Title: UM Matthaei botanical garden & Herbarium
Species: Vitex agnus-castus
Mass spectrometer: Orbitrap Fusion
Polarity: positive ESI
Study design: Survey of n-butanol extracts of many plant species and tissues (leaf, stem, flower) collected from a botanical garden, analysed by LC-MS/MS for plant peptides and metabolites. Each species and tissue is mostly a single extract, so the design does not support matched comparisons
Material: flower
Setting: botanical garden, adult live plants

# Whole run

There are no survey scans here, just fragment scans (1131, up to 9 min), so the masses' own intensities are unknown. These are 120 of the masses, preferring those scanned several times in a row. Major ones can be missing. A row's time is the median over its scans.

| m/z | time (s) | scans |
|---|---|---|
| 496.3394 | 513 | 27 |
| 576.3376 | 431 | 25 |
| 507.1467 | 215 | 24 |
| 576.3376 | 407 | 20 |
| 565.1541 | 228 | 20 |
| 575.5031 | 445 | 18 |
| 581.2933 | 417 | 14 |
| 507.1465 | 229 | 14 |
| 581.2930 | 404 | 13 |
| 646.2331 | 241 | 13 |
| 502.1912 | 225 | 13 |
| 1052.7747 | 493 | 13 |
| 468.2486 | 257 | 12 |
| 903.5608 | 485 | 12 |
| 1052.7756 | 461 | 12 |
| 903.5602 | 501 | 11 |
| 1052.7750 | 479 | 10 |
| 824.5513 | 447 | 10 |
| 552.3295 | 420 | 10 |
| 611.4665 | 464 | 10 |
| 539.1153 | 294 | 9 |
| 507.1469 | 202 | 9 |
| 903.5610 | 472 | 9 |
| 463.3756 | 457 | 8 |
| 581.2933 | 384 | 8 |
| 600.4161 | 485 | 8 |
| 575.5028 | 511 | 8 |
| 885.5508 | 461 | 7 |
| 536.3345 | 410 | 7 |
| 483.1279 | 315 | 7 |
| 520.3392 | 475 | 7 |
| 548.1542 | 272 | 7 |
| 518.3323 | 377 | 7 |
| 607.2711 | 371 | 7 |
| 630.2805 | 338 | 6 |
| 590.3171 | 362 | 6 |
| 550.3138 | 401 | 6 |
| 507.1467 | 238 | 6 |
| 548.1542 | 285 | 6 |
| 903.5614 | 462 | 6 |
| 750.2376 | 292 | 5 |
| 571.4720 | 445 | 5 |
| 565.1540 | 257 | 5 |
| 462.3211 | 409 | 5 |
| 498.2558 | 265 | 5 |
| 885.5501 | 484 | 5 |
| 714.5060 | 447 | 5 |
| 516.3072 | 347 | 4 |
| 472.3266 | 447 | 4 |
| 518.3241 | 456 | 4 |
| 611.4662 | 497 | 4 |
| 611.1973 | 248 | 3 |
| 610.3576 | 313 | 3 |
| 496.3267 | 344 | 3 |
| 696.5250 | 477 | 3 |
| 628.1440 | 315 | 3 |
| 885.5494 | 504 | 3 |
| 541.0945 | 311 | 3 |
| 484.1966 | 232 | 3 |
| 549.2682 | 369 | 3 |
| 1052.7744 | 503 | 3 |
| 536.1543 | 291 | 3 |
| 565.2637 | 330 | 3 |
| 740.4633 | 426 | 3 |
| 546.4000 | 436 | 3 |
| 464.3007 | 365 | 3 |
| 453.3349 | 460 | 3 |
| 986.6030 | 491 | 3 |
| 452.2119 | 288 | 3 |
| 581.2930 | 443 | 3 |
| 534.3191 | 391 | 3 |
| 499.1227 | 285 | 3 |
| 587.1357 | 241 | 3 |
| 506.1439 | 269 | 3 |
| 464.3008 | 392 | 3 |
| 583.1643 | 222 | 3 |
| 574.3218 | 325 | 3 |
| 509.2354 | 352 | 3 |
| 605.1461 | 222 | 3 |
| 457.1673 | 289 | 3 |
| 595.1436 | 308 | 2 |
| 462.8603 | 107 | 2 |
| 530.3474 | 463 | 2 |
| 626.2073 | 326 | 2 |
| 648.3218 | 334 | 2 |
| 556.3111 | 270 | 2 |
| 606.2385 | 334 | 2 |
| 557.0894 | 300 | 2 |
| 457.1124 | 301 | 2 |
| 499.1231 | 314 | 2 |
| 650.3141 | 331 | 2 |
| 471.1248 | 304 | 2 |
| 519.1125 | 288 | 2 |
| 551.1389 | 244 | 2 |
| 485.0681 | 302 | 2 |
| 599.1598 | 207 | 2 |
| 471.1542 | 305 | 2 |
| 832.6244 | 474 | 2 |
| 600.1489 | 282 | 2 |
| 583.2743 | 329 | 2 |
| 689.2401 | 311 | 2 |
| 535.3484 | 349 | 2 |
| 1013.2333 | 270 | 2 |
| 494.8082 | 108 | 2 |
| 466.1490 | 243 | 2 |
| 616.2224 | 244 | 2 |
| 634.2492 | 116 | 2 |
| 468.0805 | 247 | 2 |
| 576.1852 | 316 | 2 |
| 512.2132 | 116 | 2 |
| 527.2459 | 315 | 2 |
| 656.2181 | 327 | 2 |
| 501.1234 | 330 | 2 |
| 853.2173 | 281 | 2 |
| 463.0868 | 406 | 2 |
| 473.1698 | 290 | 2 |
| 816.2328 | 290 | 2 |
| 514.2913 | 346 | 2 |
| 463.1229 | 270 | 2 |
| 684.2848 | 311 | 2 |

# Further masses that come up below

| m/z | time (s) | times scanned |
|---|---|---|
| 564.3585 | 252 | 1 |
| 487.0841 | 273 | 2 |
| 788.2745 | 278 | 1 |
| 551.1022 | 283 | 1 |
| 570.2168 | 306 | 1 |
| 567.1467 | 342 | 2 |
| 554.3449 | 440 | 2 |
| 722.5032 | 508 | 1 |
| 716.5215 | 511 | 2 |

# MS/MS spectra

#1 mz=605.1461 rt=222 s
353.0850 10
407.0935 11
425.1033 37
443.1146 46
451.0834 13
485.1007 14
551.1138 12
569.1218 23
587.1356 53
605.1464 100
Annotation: Tentatively O=C(CC(=O)c1c(O)c(C2OCC(O)C(O)C2O)c(O)c(C2OC(CO)C(O)C(O)C2O)c1O)c1ccc(O)cc1 or a related isomer (C26H30O15, [M+Na]+). (p = 0.51).
Assigned peaks: 605.1464 = C26H30NaO15+ precursor; 587.1356 = C26H28NaO14+ (H2O lost); 451.0834 = C18H20NaO12+ (C8H10O3 lost); 443.1146 = C17H24NaO12+ (C9H6O3 lost); 407.0935 = C17H20NaO10+ (C9H10O5 lost); 353.0850 = C14H18NaO9+
Structure candidates for C26H30O15 [M+Na]+, most likely first: O=C(CC(=O)c1c(O)c(C2OCC(O)C(O)C2O)c(O)c(C2OC(CO)C(O)C(O)C2O)c1O)c1ccc(O)cc1, p=37%; something else, p=63%

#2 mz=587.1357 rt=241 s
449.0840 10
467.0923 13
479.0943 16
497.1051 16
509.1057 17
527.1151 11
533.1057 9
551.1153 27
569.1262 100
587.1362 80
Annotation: Tentative: Schaftoside (C26H28O14, [M+Na]+), O=c1cc(-c2ccc(O)cc2)oc2c(C3OCC(O)C(O)C3O)c(O)c(C3OC(CO)C(O)C(O)C3O)c(O)c12, or a close isomer. The isomer Isoschaftoside (O=c1cc(-c2ccc(O)cc2)oc2c(C3OC(CO)C(O)C(O)C3O)c(O)c(C3OCC(O)C(O)C3O)c(O)c12) fits about as well. Compound class: Phenylpropanoids and polyketides / Flavonoids.
Assigned peaks: 587.1362 = C26H28NaO14+ precursor; 569.1262 = C26H26NaO13+ (H2O lost); 527.1151 = C24H24NaO12+ (C2H4O2 lost); 497.1051 = C23H22NaO11+ (C3H6O3 lost); 479.0943 = C23H20NaO10+ (C3H8O4 lost); 449.0840 = C22H18NaO9+ (C4H10O5 lost)

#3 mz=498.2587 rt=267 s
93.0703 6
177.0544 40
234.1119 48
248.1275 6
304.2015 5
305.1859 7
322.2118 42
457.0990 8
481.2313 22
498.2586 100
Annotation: Di-feruloyl-spermidine, COc1cc(C=CC(=O)NCCCCNCCCNC(=O)C=Cc2ccc(O)c(OC)c2)ccc1O or a close isomer (C27H35N3O6, [M+H]+). (p = 0.95). Class: Phenols.
Assigned peaks: 498.2586 = C27H36N3O6+ precursor; 481.2313 = C27H33N2O6+ (NH3 lost); 322.2118 = C17H28N3O3+ (C10H8O3 lost); 305.1859 = C17H25N2O3+ (C10H11NO3 lost); 304.2015 = C17H26N3O2+ (C10H10O4 lost); 248.1275 = C14H18NO3+; 234.1119 = C13H16NO3+; 177.0544 = C10H9O3+; 93.0703 = C7H9+
Structure candidates for C27H35N3O6 [M+H]+, most likely first: Di-feruloyl-spermidine, COc1cc(C=CC(=O)NCCCCNCCCNC(=O)C=Cc2ccc(O)c(OC)c2)ccc1O, p=41%; COc1cc(C=CC(=O)NCCCN(CCCCN)C(=O)C=Cc2ccc(O)c(OC)c2)ccc1O, p=14%; COc1cc(C=CC(=O)NCCCCN(CCCN)C(=O)C=Cc2ccc(O)c(OC)c2)ccc1O, p=10%; something else, p=35%

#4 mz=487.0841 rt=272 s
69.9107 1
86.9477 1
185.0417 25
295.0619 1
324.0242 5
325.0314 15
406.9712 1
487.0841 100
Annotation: Tentatively Hyperoside, O=c1c(OC2OC(CO)C(O)C(O)C2O)c(-c2ccc(O)c(O)c2)oc2cc(O)cc(O)c12 or a related isomer (C21H20O12, [M+Na]+). (p = 0.65). Class: Flavonoids.
Assigned peaks: 487.0841 = C21H20NaO12+ precursor; 325.0314 = C15H10NaO7+ (C6H10O5 lost); 324.0242 = C15H9NaO7+•; 185.0417 = C6H10NaO5+

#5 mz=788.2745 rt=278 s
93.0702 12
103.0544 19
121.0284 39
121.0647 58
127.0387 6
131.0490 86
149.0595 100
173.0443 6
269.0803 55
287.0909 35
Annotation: Tentatively niruride, CC(=O)OCC1OC(OC2(COC(C)=O)OC(COC(=O)C=Cc3ccccc3)C(O)C2OC(=O)C=Cc2ccccc2)C(OC(C)=O)C(O)C1OC(C)=O or a related isomer (C38H42O17, [M+NH4]+). (p = 0.56).
Assigned peaks: 287.0909 = C16H15O5+; 269.0803 = C16H13O4+; 173.0443 = C7H9O5+; 149.0595 = C9H9O2+; 131.0490 = C9H7O+; 127.0387 = C6H7O3+; 121.0647 = C8H9O+; 121.0284 = C7H5O2+; 103.0544 = C8H7+; 93.0702 = C7H9+

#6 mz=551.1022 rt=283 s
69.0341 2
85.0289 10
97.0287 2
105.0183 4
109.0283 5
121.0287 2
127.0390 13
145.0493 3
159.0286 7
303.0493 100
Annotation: Quercetin 3-O-malonylglucoside, C24H22O15, [M+H]+, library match (level 2). SMILES O=C(O)CC(=O)OCC1OC(Oc2c(-c3ccc(O)c(O)c3)oc3cc(O)cc(O)c3c2=O)C(O)C(O)C1O Stereochemistry is not determined. Compound class: Phenylpropanoids and polyketides > Flavonoids.
Assigned peaks: 303.0493 = C15H11O7+; 159.0286 = C6H7O5+; 145.0493 = C6H9O4+; 127.0390 = C6H7O3+; 109.0283 = C6H5O2+; 105.0183 = C3H5O4+; 97.0287 = C5H5O2+; 85.0289 = C4H5O2+; 69.0341 = C4H5O+

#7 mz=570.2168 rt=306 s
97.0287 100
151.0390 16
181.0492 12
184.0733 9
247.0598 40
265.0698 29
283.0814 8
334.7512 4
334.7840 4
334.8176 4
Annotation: Tentatively COc1cc(C(=O)OCC2(O)COC(OC3C(OCc4ccccc4)OC(CO)C(O)C3O)C2O)ccc1O or a related isomer (C26H32O13, [M+NH4]+). (p = 0.56). Class: Tannins.
Assigned peaks: 283.0814 = C13H15O7+; 265.0698 = C13H13O6+; 247.0598 = C13H11O5+; 181.0492 = C9H9O4+; 151.0390 = C8H7O3+; 97.0287 = C5H5O2+

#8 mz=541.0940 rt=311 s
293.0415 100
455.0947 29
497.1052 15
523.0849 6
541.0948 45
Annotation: Likely O=C(O)CC(=O)OCC1OC(Oc2cc(O)c3c(=O)cc(-c4ccc(O)cc4)oc3c2)C(O)C(O)C1O or a close isomer (C24H22O13, [M+Na]+). (p = 0.83).
Assigned peaks: 541.0948 = C24H22NaO13+ precursor; 523.0849 = C24H20NaO12+ (H2O lost); 497.1052 = C23H22NaO11+ (CO2 lost); 455.0947 = C21H20NaO10+ (C3H2O3 lost); 293.0415 = C15H10NaO5+
Structure candidates for C24H22O13 [M+Na]+, most likely first: O=C(O)CC(=O)OCC1OC(Oc2cc(O)c3c(=O)cc(-c4ccc(O)cc4)oc3c2)C(O)C(O)C1O, p=16%; Malonylgenistin, O=C(O)CC(=O)OCC1OC(Oc2cc(O)c3c(=O)c(-c4ccc(O)cc4)coc3c2)C(O)C(O)C1O, p=6%; something else, p=78%

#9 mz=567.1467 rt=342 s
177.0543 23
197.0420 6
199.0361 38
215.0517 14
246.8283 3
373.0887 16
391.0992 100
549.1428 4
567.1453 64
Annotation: Tentatively 3,5-Diferuloylquinic acid, COc1cc(C=CC(=O)OC2CC(O)(C(=O)O)CC(OC(=O)C=Cc3ccc(O)c(OC)c3)C2O)ccc1O or a related isomer (C27H28O12, [M+Na]+). (p = 0.53). Class: Organooxygen compounds.
Assigned peaks: 567.1453 = C27H28NaO12+ precursor; 391.0992 = C17H20NaO9+ (C10H8O3 lost); 373.0887 = C17H18NaO8+ (C10H10O4 lost); 215.0517 = C7H12NaO6+; 199.0361 = C10H8NaO3+; 197.0420 = C7H10NaO5+; 177.0543 = C10H9O3+

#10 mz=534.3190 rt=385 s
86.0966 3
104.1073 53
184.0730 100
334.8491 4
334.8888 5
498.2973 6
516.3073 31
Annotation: Lipid PC 18:2 (C26H48NO8P, [M+H]+); chains and positions are not fixed. (p = 0.90).
Assigned peaks: 516.3073 = C26H47NO7P+ (H2O lost); 498.2973 = C26H45NO6P+ (2 H2O lost); 184.0730 = C5H15NO4P+; 104.1073 = C5H14NO+

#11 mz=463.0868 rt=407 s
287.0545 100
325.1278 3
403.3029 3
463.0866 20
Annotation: Tentatively Scutellarein-7-glucuronide, O=C(O)C1OC(Oc2cc3oc(-c4ccc(O)cc4)cc(=O)c3c(O)c2O)C(O)C(O)C1O or a related isomer (C21H18O12, [M+H]+). (p = 0.55). Class: Flavonoids.
Assigned peaks: 463.0866 = C21H19O12+ precursor; 287.0545 = C15H11O6+ (C6H8O6 lost)
Structure candidates, most likely first: Scutellarein-7-glucuronide, O=C(O)C1OC(Oc2cc3oc(-c4ccc(O)cc4)cc(=O)c3c(O)c2O)C(O)C(O)C1O as [M+H]+, p=22%; Luteolin 7-glucuronide, O=C(O)C1OC(Oc2cc(O)c3c(=O)cc(-c4ccc(O)c(O)c4)oc3c2)C(O)C(O)C1O as [M+H]+, p=15%; O=C(O)C1OC(Oc2cc3c(O)cc(O)cc3[o+]c2-c2ccc(O)c(O)c2)C(O)C(O)C1O as [M]+, p=10%; O=C(O)C1OC(Oc2cc(O)c3cc(O)c(-c4ccc(O)c(O)c4)[o+]c3c2)C(O)C(O)C1O as [M]+, p=10%; O=C(O)C1OC(Oc2cc(-c3[o+]c4cc(O)cc(O)c4cc3O)ccc2O)C(O)C(O)C1O as [M]+, p=4%; something else, p=39%

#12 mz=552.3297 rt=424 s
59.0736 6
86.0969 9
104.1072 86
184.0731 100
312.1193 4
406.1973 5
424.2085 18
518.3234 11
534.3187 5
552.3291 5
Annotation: Tentatively the lipid LPC 18:2;O2 (C26H50NO9P, [M+H]+). (p = 0.91).
Assigned peaks: 552.3291 = C26H51NO9P+ precursor; 534.3187 = C26H49NO8P+ (H2O lost); 424.2085 = C18H35NO8P+ (C8H16O lost); 406.1973 = C18H33NO7P+ (C8H18O2 lost); 312.1193 = C11H23NO7P+; 184.0731 = C5H15NO4P+; 104.1072 = C5H14NO+; 86.0969 = C5H12N+

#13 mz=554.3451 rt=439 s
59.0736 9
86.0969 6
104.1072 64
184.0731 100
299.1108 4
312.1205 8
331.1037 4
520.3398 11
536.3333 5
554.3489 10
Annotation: Tentatively the lipid PC 18:0;O (C26H52NO9P, [M+H]+). (p = 0.90).
Assigned peaks: 554.3489 = C26H53NO9P+ precursor; 536.3333 = C26H51NO8P+ (H2O lost); 312.1205 = C11H23NO7P+; 184.0731 = C5H15NO4P+; 104.1072 = C5H14NO+; 86.0969 = C5H12N+

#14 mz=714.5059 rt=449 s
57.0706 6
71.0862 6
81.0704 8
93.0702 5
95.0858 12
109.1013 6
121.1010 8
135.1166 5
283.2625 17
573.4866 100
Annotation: [M+H]+ of PE 34:3, C39H72NO8P (rule-based lipid annotation).
Assigned peaks: 573.4866 = C37H65O4+ (C2H8NO4P lost); 283.2625 = C18H35O2+; 135.1166 = C10H15+; 121.1010 = C9H13+; 109.1013 = C8H13+; 95.0858 = C7H11+; 93.0702 = C7H9+; 81.0704 = C6H9+; 71.0862 = C5H11+; 57.0706 = C4H9+

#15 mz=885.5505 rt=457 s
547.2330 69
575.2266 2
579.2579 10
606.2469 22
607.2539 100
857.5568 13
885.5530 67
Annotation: Tentatively Pheophytin-b, C=Cc1c(C)c2cc3nc(c4c5[nH]c(cc6nc(cc1[nH]2)C(C=O)=C6CC)c(C)c5C(=O)C4C(=O)OC)C(CCC(=O)OCC=C(C)CCCC(C)CCCC(C)CCCC(C)C)C3C or a related isomer (C55H72N4O6, [M+H]+). (p = 0.67). Class: Tetrapyrroles and derivatives.
Assigned peaks: 885.5530 = C55H73N4O6+ precursor; 857.5568 = C54H73N4O5+ (CO lost); 607.2539 = C35H35N4O6+; 606.2469 = C35H34N4O6+•; 579.2579 = C34H35N4O5+; 547.2330 = C33H31N4O4+

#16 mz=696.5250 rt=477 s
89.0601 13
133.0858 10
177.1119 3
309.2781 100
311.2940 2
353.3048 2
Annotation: Tentatively CCCCCCCCC=CCCCCCCCC(=O)OCCOCCOCCOCCOCCOCCOCCOCCOCCO or a related isomer (C36H70O11, [M+NH4]+). (p = 0.64). Class: Fatty Acyls.
Assigned peaks: 309.2781 = C20H37O2+; 133.0858 = C6H13O3+; 89.0601 = C4H9O2+

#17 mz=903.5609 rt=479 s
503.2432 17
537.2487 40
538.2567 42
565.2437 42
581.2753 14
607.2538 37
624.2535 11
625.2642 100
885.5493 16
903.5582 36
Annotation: Tentatively C=Cc1c(C)c2cc3nc(c4c5nc(cc6[nH]c(cc1[nH]2)c(C)c6CC)C(C)=C5C(=O)OC4(O)C(=O)OC)C(CCC(=O)OCC=C(C)CCCC(C)CCCC(C)CCCC(C)C)C3C or a related isomer (C55H74N4O7, [M+H]+). (p = 0.63). Class: Tetrapyrroles and derivatives.
Assigned peaks: 903.5582 = C55H75N4O7+ precursor; 885.5493 = C55H73N4O6+ (H2O lost); 625.2642 = C35H37N4O7+; 607.2538 = C35H35N4O6+; 581.2753 = C34H37N4O5+; 565.2437 = C33H33N4O5+; 537.2487 = C32H33N4O4+

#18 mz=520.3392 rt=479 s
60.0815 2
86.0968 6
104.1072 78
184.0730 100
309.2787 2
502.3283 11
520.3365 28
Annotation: [M+H]+ of LPC 18:2, C26H50NO7P (rule-based lipid annotation). Double-bond position and branching are not determined.
Assigned peaks: 520.3365 = C26H51NO7P+ precursor; 502.3283 = C26H49NO6P+ (H2O lost); 184.0730 = C5H15NO4P+; 104.1072 = C5H14NO+; 86.0968 = C5H12N+

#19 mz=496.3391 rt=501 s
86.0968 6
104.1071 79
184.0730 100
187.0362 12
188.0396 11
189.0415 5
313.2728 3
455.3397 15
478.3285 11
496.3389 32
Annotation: Level 3: LPC 16:0 | C24H50NO7P | [M+H]+.
Assigned peaks: 496.3389 = C24H51NO7P+ precursor; 478.3285 = C24H49NO6P+ (H2O lost); 187.0362 = C4H12O6P+; 184.0730 = C5H15NO4P+; 104.1071 = C5H14NO+; 86.0968 = C5H12N+

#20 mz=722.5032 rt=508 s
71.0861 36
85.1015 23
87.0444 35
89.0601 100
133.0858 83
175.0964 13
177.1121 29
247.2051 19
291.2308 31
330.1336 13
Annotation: Tentatively CCCCCCCCCc1ccc(OCCOCCOCCOCCOCCOCCOCCOCCOCCOCCOCCO)cc1 or a related isomer (C37H68O12, [M+NH4]+). (p = 0.52). Class: Phenol ethers.
Assigned peaks: 330.1336 = C18H20NO5+; 291.2308 = C19H31O2+; 247.2051 = C17H27O+; 177.1121 = C8H17O4+; 175.0964 = C8H15O4+; 133.0858 = C6H13O3+; 89.0601 = C4H9O2+; 87.0444 = C4H7O2+; 85.1015 = C6H13+; 71.0861 = C5H11+
Structure candidates for C37H68O12 [M+NH4]+, most likely first: CCCCCCCCCc1ccc(OCCOCCOCCOCCOCCOCCOCCOCCOCCOCCOCCO)cc1, p=37%; CCCCCCC(C)(C)c1ccc(OCCOCCOCCOCCOCCOCCOCCOCCOCCOCCOCCO)cc1, p=11%; CCC(C)CCC(CC)c1ccc(OCCOCCOCCOCCOCCOCCOCCOCCOCCOCCOCCO)cc1, p=6%; something else, p=46%

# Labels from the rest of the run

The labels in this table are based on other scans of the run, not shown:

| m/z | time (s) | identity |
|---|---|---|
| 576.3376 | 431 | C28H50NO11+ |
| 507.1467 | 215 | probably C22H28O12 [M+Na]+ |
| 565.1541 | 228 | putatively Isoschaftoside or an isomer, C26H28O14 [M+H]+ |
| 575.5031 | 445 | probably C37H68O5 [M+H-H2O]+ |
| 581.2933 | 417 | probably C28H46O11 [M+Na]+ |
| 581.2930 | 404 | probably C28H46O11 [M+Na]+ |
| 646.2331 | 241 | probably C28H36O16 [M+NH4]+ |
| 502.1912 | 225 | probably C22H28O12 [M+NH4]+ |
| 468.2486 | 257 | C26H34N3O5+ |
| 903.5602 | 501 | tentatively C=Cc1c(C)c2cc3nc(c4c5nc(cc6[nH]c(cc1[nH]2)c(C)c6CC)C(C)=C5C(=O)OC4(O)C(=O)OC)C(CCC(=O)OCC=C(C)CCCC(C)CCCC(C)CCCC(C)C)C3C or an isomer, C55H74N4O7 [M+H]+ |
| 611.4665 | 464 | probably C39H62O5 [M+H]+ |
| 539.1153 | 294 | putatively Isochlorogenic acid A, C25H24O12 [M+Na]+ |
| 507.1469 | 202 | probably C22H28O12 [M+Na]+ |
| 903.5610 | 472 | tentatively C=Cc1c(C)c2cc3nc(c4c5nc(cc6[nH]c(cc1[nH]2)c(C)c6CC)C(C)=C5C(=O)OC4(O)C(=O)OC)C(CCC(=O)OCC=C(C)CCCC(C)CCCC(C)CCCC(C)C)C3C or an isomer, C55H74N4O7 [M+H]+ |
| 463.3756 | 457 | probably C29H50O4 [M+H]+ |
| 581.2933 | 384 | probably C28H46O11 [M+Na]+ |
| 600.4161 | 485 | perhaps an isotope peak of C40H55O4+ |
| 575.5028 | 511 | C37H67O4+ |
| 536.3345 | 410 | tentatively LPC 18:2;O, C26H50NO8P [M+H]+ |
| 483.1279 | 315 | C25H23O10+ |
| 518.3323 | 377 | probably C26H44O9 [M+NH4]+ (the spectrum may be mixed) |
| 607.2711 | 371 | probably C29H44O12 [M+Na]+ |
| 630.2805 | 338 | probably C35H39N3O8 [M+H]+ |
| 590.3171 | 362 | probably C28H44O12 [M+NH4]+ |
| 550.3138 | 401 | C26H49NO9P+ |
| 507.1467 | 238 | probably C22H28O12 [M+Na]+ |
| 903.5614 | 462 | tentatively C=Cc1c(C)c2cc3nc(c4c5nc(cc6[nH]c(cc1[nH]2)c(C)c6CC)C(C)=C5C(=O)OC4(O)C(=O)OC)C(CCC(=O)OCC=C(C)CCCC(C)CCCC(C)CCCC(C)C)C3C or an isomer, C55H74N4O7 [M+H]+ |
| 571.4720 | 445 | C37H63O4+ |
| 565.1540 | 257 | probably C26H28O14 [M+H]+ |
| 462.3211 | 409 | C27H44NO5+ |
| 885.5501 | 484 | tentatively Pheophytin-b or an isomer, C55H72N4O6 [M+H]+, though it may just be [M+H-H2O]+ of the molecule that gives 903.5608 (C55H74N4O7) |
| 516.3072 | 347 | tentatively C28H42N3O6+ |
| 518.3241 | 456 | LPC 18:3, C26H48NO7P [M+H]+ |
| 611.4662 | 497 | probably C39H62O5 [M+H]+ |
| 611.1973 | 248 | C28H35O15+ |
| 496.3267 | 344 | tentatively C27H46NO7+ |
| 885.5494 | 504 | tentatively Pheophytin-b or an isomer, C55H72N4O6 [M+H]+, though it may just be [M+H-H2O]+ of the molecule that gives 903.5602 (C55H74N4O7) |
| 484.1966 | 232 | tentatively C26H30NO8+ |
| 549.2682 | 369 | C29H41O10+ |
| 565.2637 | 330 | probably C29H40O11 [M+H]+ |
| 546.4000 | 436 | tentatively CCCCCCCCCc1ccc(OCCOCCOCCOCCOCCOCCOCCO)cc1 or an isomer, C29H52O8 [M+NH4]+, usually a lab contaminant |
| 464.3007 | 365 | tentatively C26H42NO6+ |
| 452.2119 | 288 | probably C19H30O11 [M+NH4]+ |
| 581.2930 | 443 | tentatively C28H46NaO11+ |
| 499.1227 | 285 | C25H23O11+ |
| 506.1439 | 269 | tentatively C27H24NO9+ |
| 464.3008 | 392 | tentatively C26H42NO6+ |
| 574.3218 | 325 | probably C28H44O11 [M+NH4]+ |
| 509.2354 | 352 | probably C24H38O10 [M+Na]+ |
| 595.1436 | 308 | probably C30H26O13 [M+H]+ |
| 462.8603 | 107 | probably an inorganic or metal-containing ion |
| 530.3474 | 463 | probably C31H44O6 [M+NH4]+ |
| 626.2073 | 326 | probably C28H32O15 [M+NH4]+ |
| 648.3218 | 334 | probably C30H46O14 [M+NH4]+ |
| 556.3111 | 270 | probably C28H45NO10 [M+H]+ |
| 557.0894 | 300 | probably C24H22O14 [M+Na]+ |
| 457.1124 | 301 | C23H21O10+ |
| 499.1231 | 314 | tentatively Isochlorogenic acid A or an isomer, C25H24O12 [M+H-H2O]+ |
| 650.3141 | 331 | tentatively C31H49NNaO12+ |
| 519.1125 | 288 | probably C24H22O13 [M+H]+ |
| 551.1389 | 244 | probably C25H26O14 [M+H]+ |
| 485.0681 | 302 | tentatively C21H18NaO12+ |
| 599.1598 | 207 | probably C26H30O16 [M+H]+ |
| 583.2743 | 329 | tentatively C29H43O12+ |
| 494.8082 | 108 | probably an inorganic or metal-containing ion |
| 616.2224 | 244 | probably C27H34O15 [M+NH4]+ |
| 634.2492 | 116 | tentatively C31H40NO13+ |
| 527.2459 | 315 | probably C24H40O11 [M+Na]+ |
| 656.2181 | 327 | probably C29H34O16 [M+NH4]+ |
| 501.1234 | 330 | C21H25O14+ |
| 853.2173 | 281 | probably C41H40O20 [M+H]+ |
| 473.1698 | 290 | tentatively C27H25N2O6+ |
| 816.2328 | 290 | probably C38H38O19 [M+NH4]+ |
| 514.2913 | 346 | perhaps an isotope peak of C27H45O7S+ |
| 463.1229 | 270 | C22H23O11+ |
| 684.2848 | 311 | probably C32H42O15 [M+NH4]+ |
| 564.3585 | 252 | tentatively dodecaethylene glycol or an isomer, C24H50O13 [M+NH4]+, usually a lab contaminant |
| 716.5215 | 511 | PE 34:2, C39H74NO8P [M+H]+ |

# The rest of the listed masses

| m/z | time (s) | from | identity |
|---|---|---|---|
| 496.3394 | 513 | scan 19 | LPC 16:0, C24H50NO7P [M+H]+ |
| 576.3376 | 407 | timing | probably [M+NH4]+ of the molecule that gives 581.2930 (C28H46O11) |
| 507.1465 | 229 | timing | probably [M+Na]+ of the molecule that gives 502.1912 (C22H28O12) |
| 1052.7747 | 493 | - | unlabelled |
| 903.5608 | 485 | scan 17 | tentatively C=Cc1c(C)c2cc3nc(c4c5nc(cc6[nH]c(cc1[nH]2)c(C)c6CC)C(C)=C5C(=O)OC4(O)C(=O)OC)C(CCC(=O)OCC=C(C)CCCC(C)CCCC(C)CCCC(C)C)C3C or an isomer, C55H74N4O7 [M+H]+ |
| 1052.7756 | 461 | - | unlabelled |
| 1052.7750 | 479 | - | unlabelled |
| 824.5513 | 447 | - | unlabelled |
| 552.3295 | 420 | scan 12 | tentatively LPC 18:2;O2, C26H50NO9P [M+H]+ |
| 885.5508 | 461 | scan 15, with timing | tentatively Pheophytin-b or an isomer, C55H72N4O6 [M+H]+, though it may just be [M+H-H2O]+ of the molecule that gives 903.5614 (C55H74N4O7) |
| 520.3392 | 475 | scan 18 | LPC 18:2, C26H50NO7P [M+H]+ |
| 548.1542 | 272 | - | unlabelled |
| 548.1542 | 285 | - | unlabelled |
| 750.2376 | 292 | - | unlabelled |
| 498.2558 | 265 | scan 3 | Di-feruloyl-spermidine or an isomer, C27H35N3O6 [M+H]+ |
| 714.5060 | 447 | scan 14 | PE 34:3, C39H72NO8P [M+H]+ |
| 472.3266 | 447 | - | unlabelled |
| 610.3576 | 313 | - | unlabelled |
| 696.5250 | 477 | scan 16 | tentatively CCCCCCCCC=CCCCCCCCC(=O)OCCOCCOCCOCCOCCOCCOCCOCCOCCO or an isomer, C36H70O11 [M+NH4]+, usually a lab contaminant |
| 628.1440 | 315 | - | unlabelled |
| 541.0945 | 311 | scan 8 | likely O=C(O)CC(=O)OCC1OC(Oc2cc(O)c3c(=O)cc(-c4ccc(O)cc4)oc3c2)C(O)C(O)C1O or an isomer, C24H22O13 [M+Na]+ |
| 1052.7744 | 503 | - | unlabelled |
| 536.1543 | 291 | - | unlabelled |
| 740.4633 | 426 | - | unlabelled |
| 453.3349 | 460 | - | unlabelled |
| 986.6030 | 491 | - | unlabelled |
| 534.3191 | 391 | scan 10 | PC 18:2, C26H48NO8P [M+H]+ |
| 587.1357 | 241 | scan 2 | tentatively Schaftoside or an isomer, C26H28O14 [M+Na]+ |
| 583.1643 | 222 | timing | probably [M+H]+ of the molecule that gives 605.1461 (C26H30O15) |
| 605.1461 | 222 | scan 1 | tentatively O=C(CC(=O)c1c(O)c(C2OCC(O)C(O)C2O)c(O)c(C2OC(CO)C(O)C(O)C2O)c1O)c1ccc(O)cc1 or an isomer, C26H30O15 [M+Na]+ |
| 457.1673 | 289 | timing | probably [M+Na]+ of the molecule that gives 452.2119 (C19H30O11) |
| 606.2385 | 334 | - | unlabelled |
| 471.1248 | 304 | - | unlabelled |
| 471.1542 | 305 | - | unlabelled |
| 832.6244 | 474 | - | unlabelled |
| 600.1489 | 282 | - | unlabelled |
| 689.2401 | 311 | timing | probably [M+Na]+ of the molecule that gives 684.2848 (C32H42O15) |
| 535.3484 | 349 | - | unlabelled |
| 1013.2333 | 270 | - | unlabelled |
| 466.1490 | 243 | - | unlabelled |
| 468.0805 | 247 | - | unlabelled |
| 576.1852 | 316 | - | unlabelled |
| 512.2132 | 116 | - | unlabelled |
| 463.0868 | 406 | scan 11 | tentatively Scutellarein-7-glucuronide or an isomer, C21H18O12 [M+H]+ |
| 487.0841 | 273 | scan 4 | tentatively Hyperoside or an isomer, C21H20O12 [M+Na]+ |
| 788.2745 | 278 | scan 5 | tentatively niruride or an isomer, C38H42O17 [M+NH4]+ |
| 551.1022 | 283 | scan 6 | putatively Quercetin 3-O-malonylglucoside or an isomer, C24H22O15 [M+H]+ |
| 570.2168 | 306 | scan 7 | tentatively COc1cc(C(=O)OCC2(O)COC(OC3C(OCc4ccccc4)OC(CO)C(O)C3O)C2O)ccc1O or an isomer, C26H32O13 [M+NH4]+ |
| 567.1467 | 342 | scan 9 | tentatively 3,5-Diferuloylquinic acid or an isomer, C27H28O12 [M+Na]+ |
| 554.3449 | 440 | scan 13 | tentatively PC 18:0;O, C26H52NO9P [M+H]+ |
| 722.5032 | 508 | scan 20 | tentatively CCCCCCCCCc1ccc(OCCOCCOCCOCCOCCOCCOCCOCCOCCOCCOCCO)cc1 or an isomer, C37H68O12 [M+NH4]+, usually a lab contaminant |

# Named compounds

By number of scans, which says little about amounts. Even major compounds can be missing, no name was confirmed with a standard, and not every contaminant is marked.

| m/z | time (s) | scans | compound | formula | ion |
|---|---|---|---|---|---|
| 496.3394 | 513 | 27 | LPC 16:0 | C24H50NO7P | [M+H]+ |
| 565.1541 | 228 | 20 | putatively Isoschaftoside or an isomer | C26H28O14 | [M+H]+ |
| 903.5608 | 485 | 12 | tentatively C=Cc1c(C)c2cc3nc(c4c5nc(cc6[nH]c(cc1[nH]2)c(C)c6CC)C(C)=C5C(=O)OC4(O)C(=O)OC)C(CCC(=O)OCC=C(C)CCCC(C)CCCC(C)CCCC(C)C)C3C or an isomer | C55H74N4O7 | [M+H]+ |
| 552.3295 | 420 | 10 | tentatively LPC 18:2;O2 | C26H50NO9P | [M+H]+ |
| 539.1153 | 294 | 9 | putatively Isochlorogenic acid A | C25H24O12 | [M+Na]+ |
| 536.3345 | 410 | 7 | tentatively LPC 18:2;O | C26H50NO8P | [M+H]+ |
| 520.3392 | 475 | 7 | LPC 18:2 | C26H50NO7P | [M+H]+ |
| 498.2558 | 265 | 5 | Di-feruloyl-spermidine or an isomer | C27H35N3O6 | [M+H]+ |
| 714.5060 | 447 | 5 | PE 34:3 | C39H72NO8P | [M+H]+ |
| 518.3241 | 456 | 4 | LPC 18:3 | C26H48NO7P | [M+H]+ |
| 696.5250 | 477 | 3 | tentatively CCCCCCCCC=CCCCCCCCC(=O)OCCOCCOCCOCCOCCOCCOCCOCCOCCO or an isomer, usually a lab contaminant | C36H70O11 | [M+NH4]+ |
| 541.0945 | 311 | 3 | likely O=C(O)CC(=O)OCC1OC(Oc2cc(O)c3c(=O)cc(-c4ccc(O)cc4)oc3c2)C(O)C(O)C1O or an isomer | C24H22O13 | [M+Na]+ |
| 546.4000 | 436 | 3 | tentatively CCCCCCCCCc1ccc(OCCOCCOCCOCCOCCOCCOCCO)cc1 or an isomer, usually a lab contaminant | C29H52O8 | [M+NH4]+ |
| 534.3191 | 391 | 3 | PC 18:2 | C26H48NO8P | [M+H]+ |
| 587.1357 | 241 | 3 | tentatively Schaftoside or an isomer | C26H28O14 | [M+Na]+ |
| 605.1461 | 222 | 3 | tentatively O=C(CC(=O)c1c(O)c(C2OCC(O)C(O)C2O)c(O)c(C2OC(CO)C(O)C(O)C2O)c1O)c1ccc(O)cc1 or an isomer | C26H30O15 | [M+Na]+ |
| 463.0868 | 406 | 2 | tentatively Scutellarein-7-glucuronide or an isomer | C21H18O12 | [M+H]+ |
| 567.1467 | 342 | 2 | tentatively 3,5-Diferuloylquinic acid or an isomer | C27H28O12 | [M+Na]+ |
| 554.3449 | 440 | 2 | tentatively PC 18:0;O | C26H52NO9P | [M+H]+ |
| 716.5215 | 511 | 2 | PE 34:2 | C39H74NO8P | [M+H]+ |
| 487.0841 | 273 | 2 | tentatively Hyperoside or an isomer | C21H20O12 | [M+Na]+ |
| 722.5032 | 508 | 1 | tentatively CCCCCCCCCc1ccc(OCCOCCOCCOCCOCCOCCOCCOCCOCCOCCOCCO)cc1 or an isomer, usually a lab contaminant | C37H68O12 | [M+NH4]+ |
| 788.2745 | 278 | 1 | tentatively niruride or an isomer | C38H42O17 | [M+NH4]+ |
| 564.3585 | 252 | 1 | tentatively dodecaethylene glycol or an isomer, usually a lab contaminant | C24H50O13 | [M+NH4]+ |
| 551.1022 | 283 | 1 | putatively Quercetin 3-O-malonylglucoside or an isomer | C24H22O15 | [M+H]+ |
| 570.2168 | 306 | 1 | tentatively COc1cc(C(=O)OCC2(O)COC(OC3C(OCc4ccccc4)OC(CO)C(O)C3O)C2O)ccc1O or an isomer | C26H32O13 | [M+NH4]+ |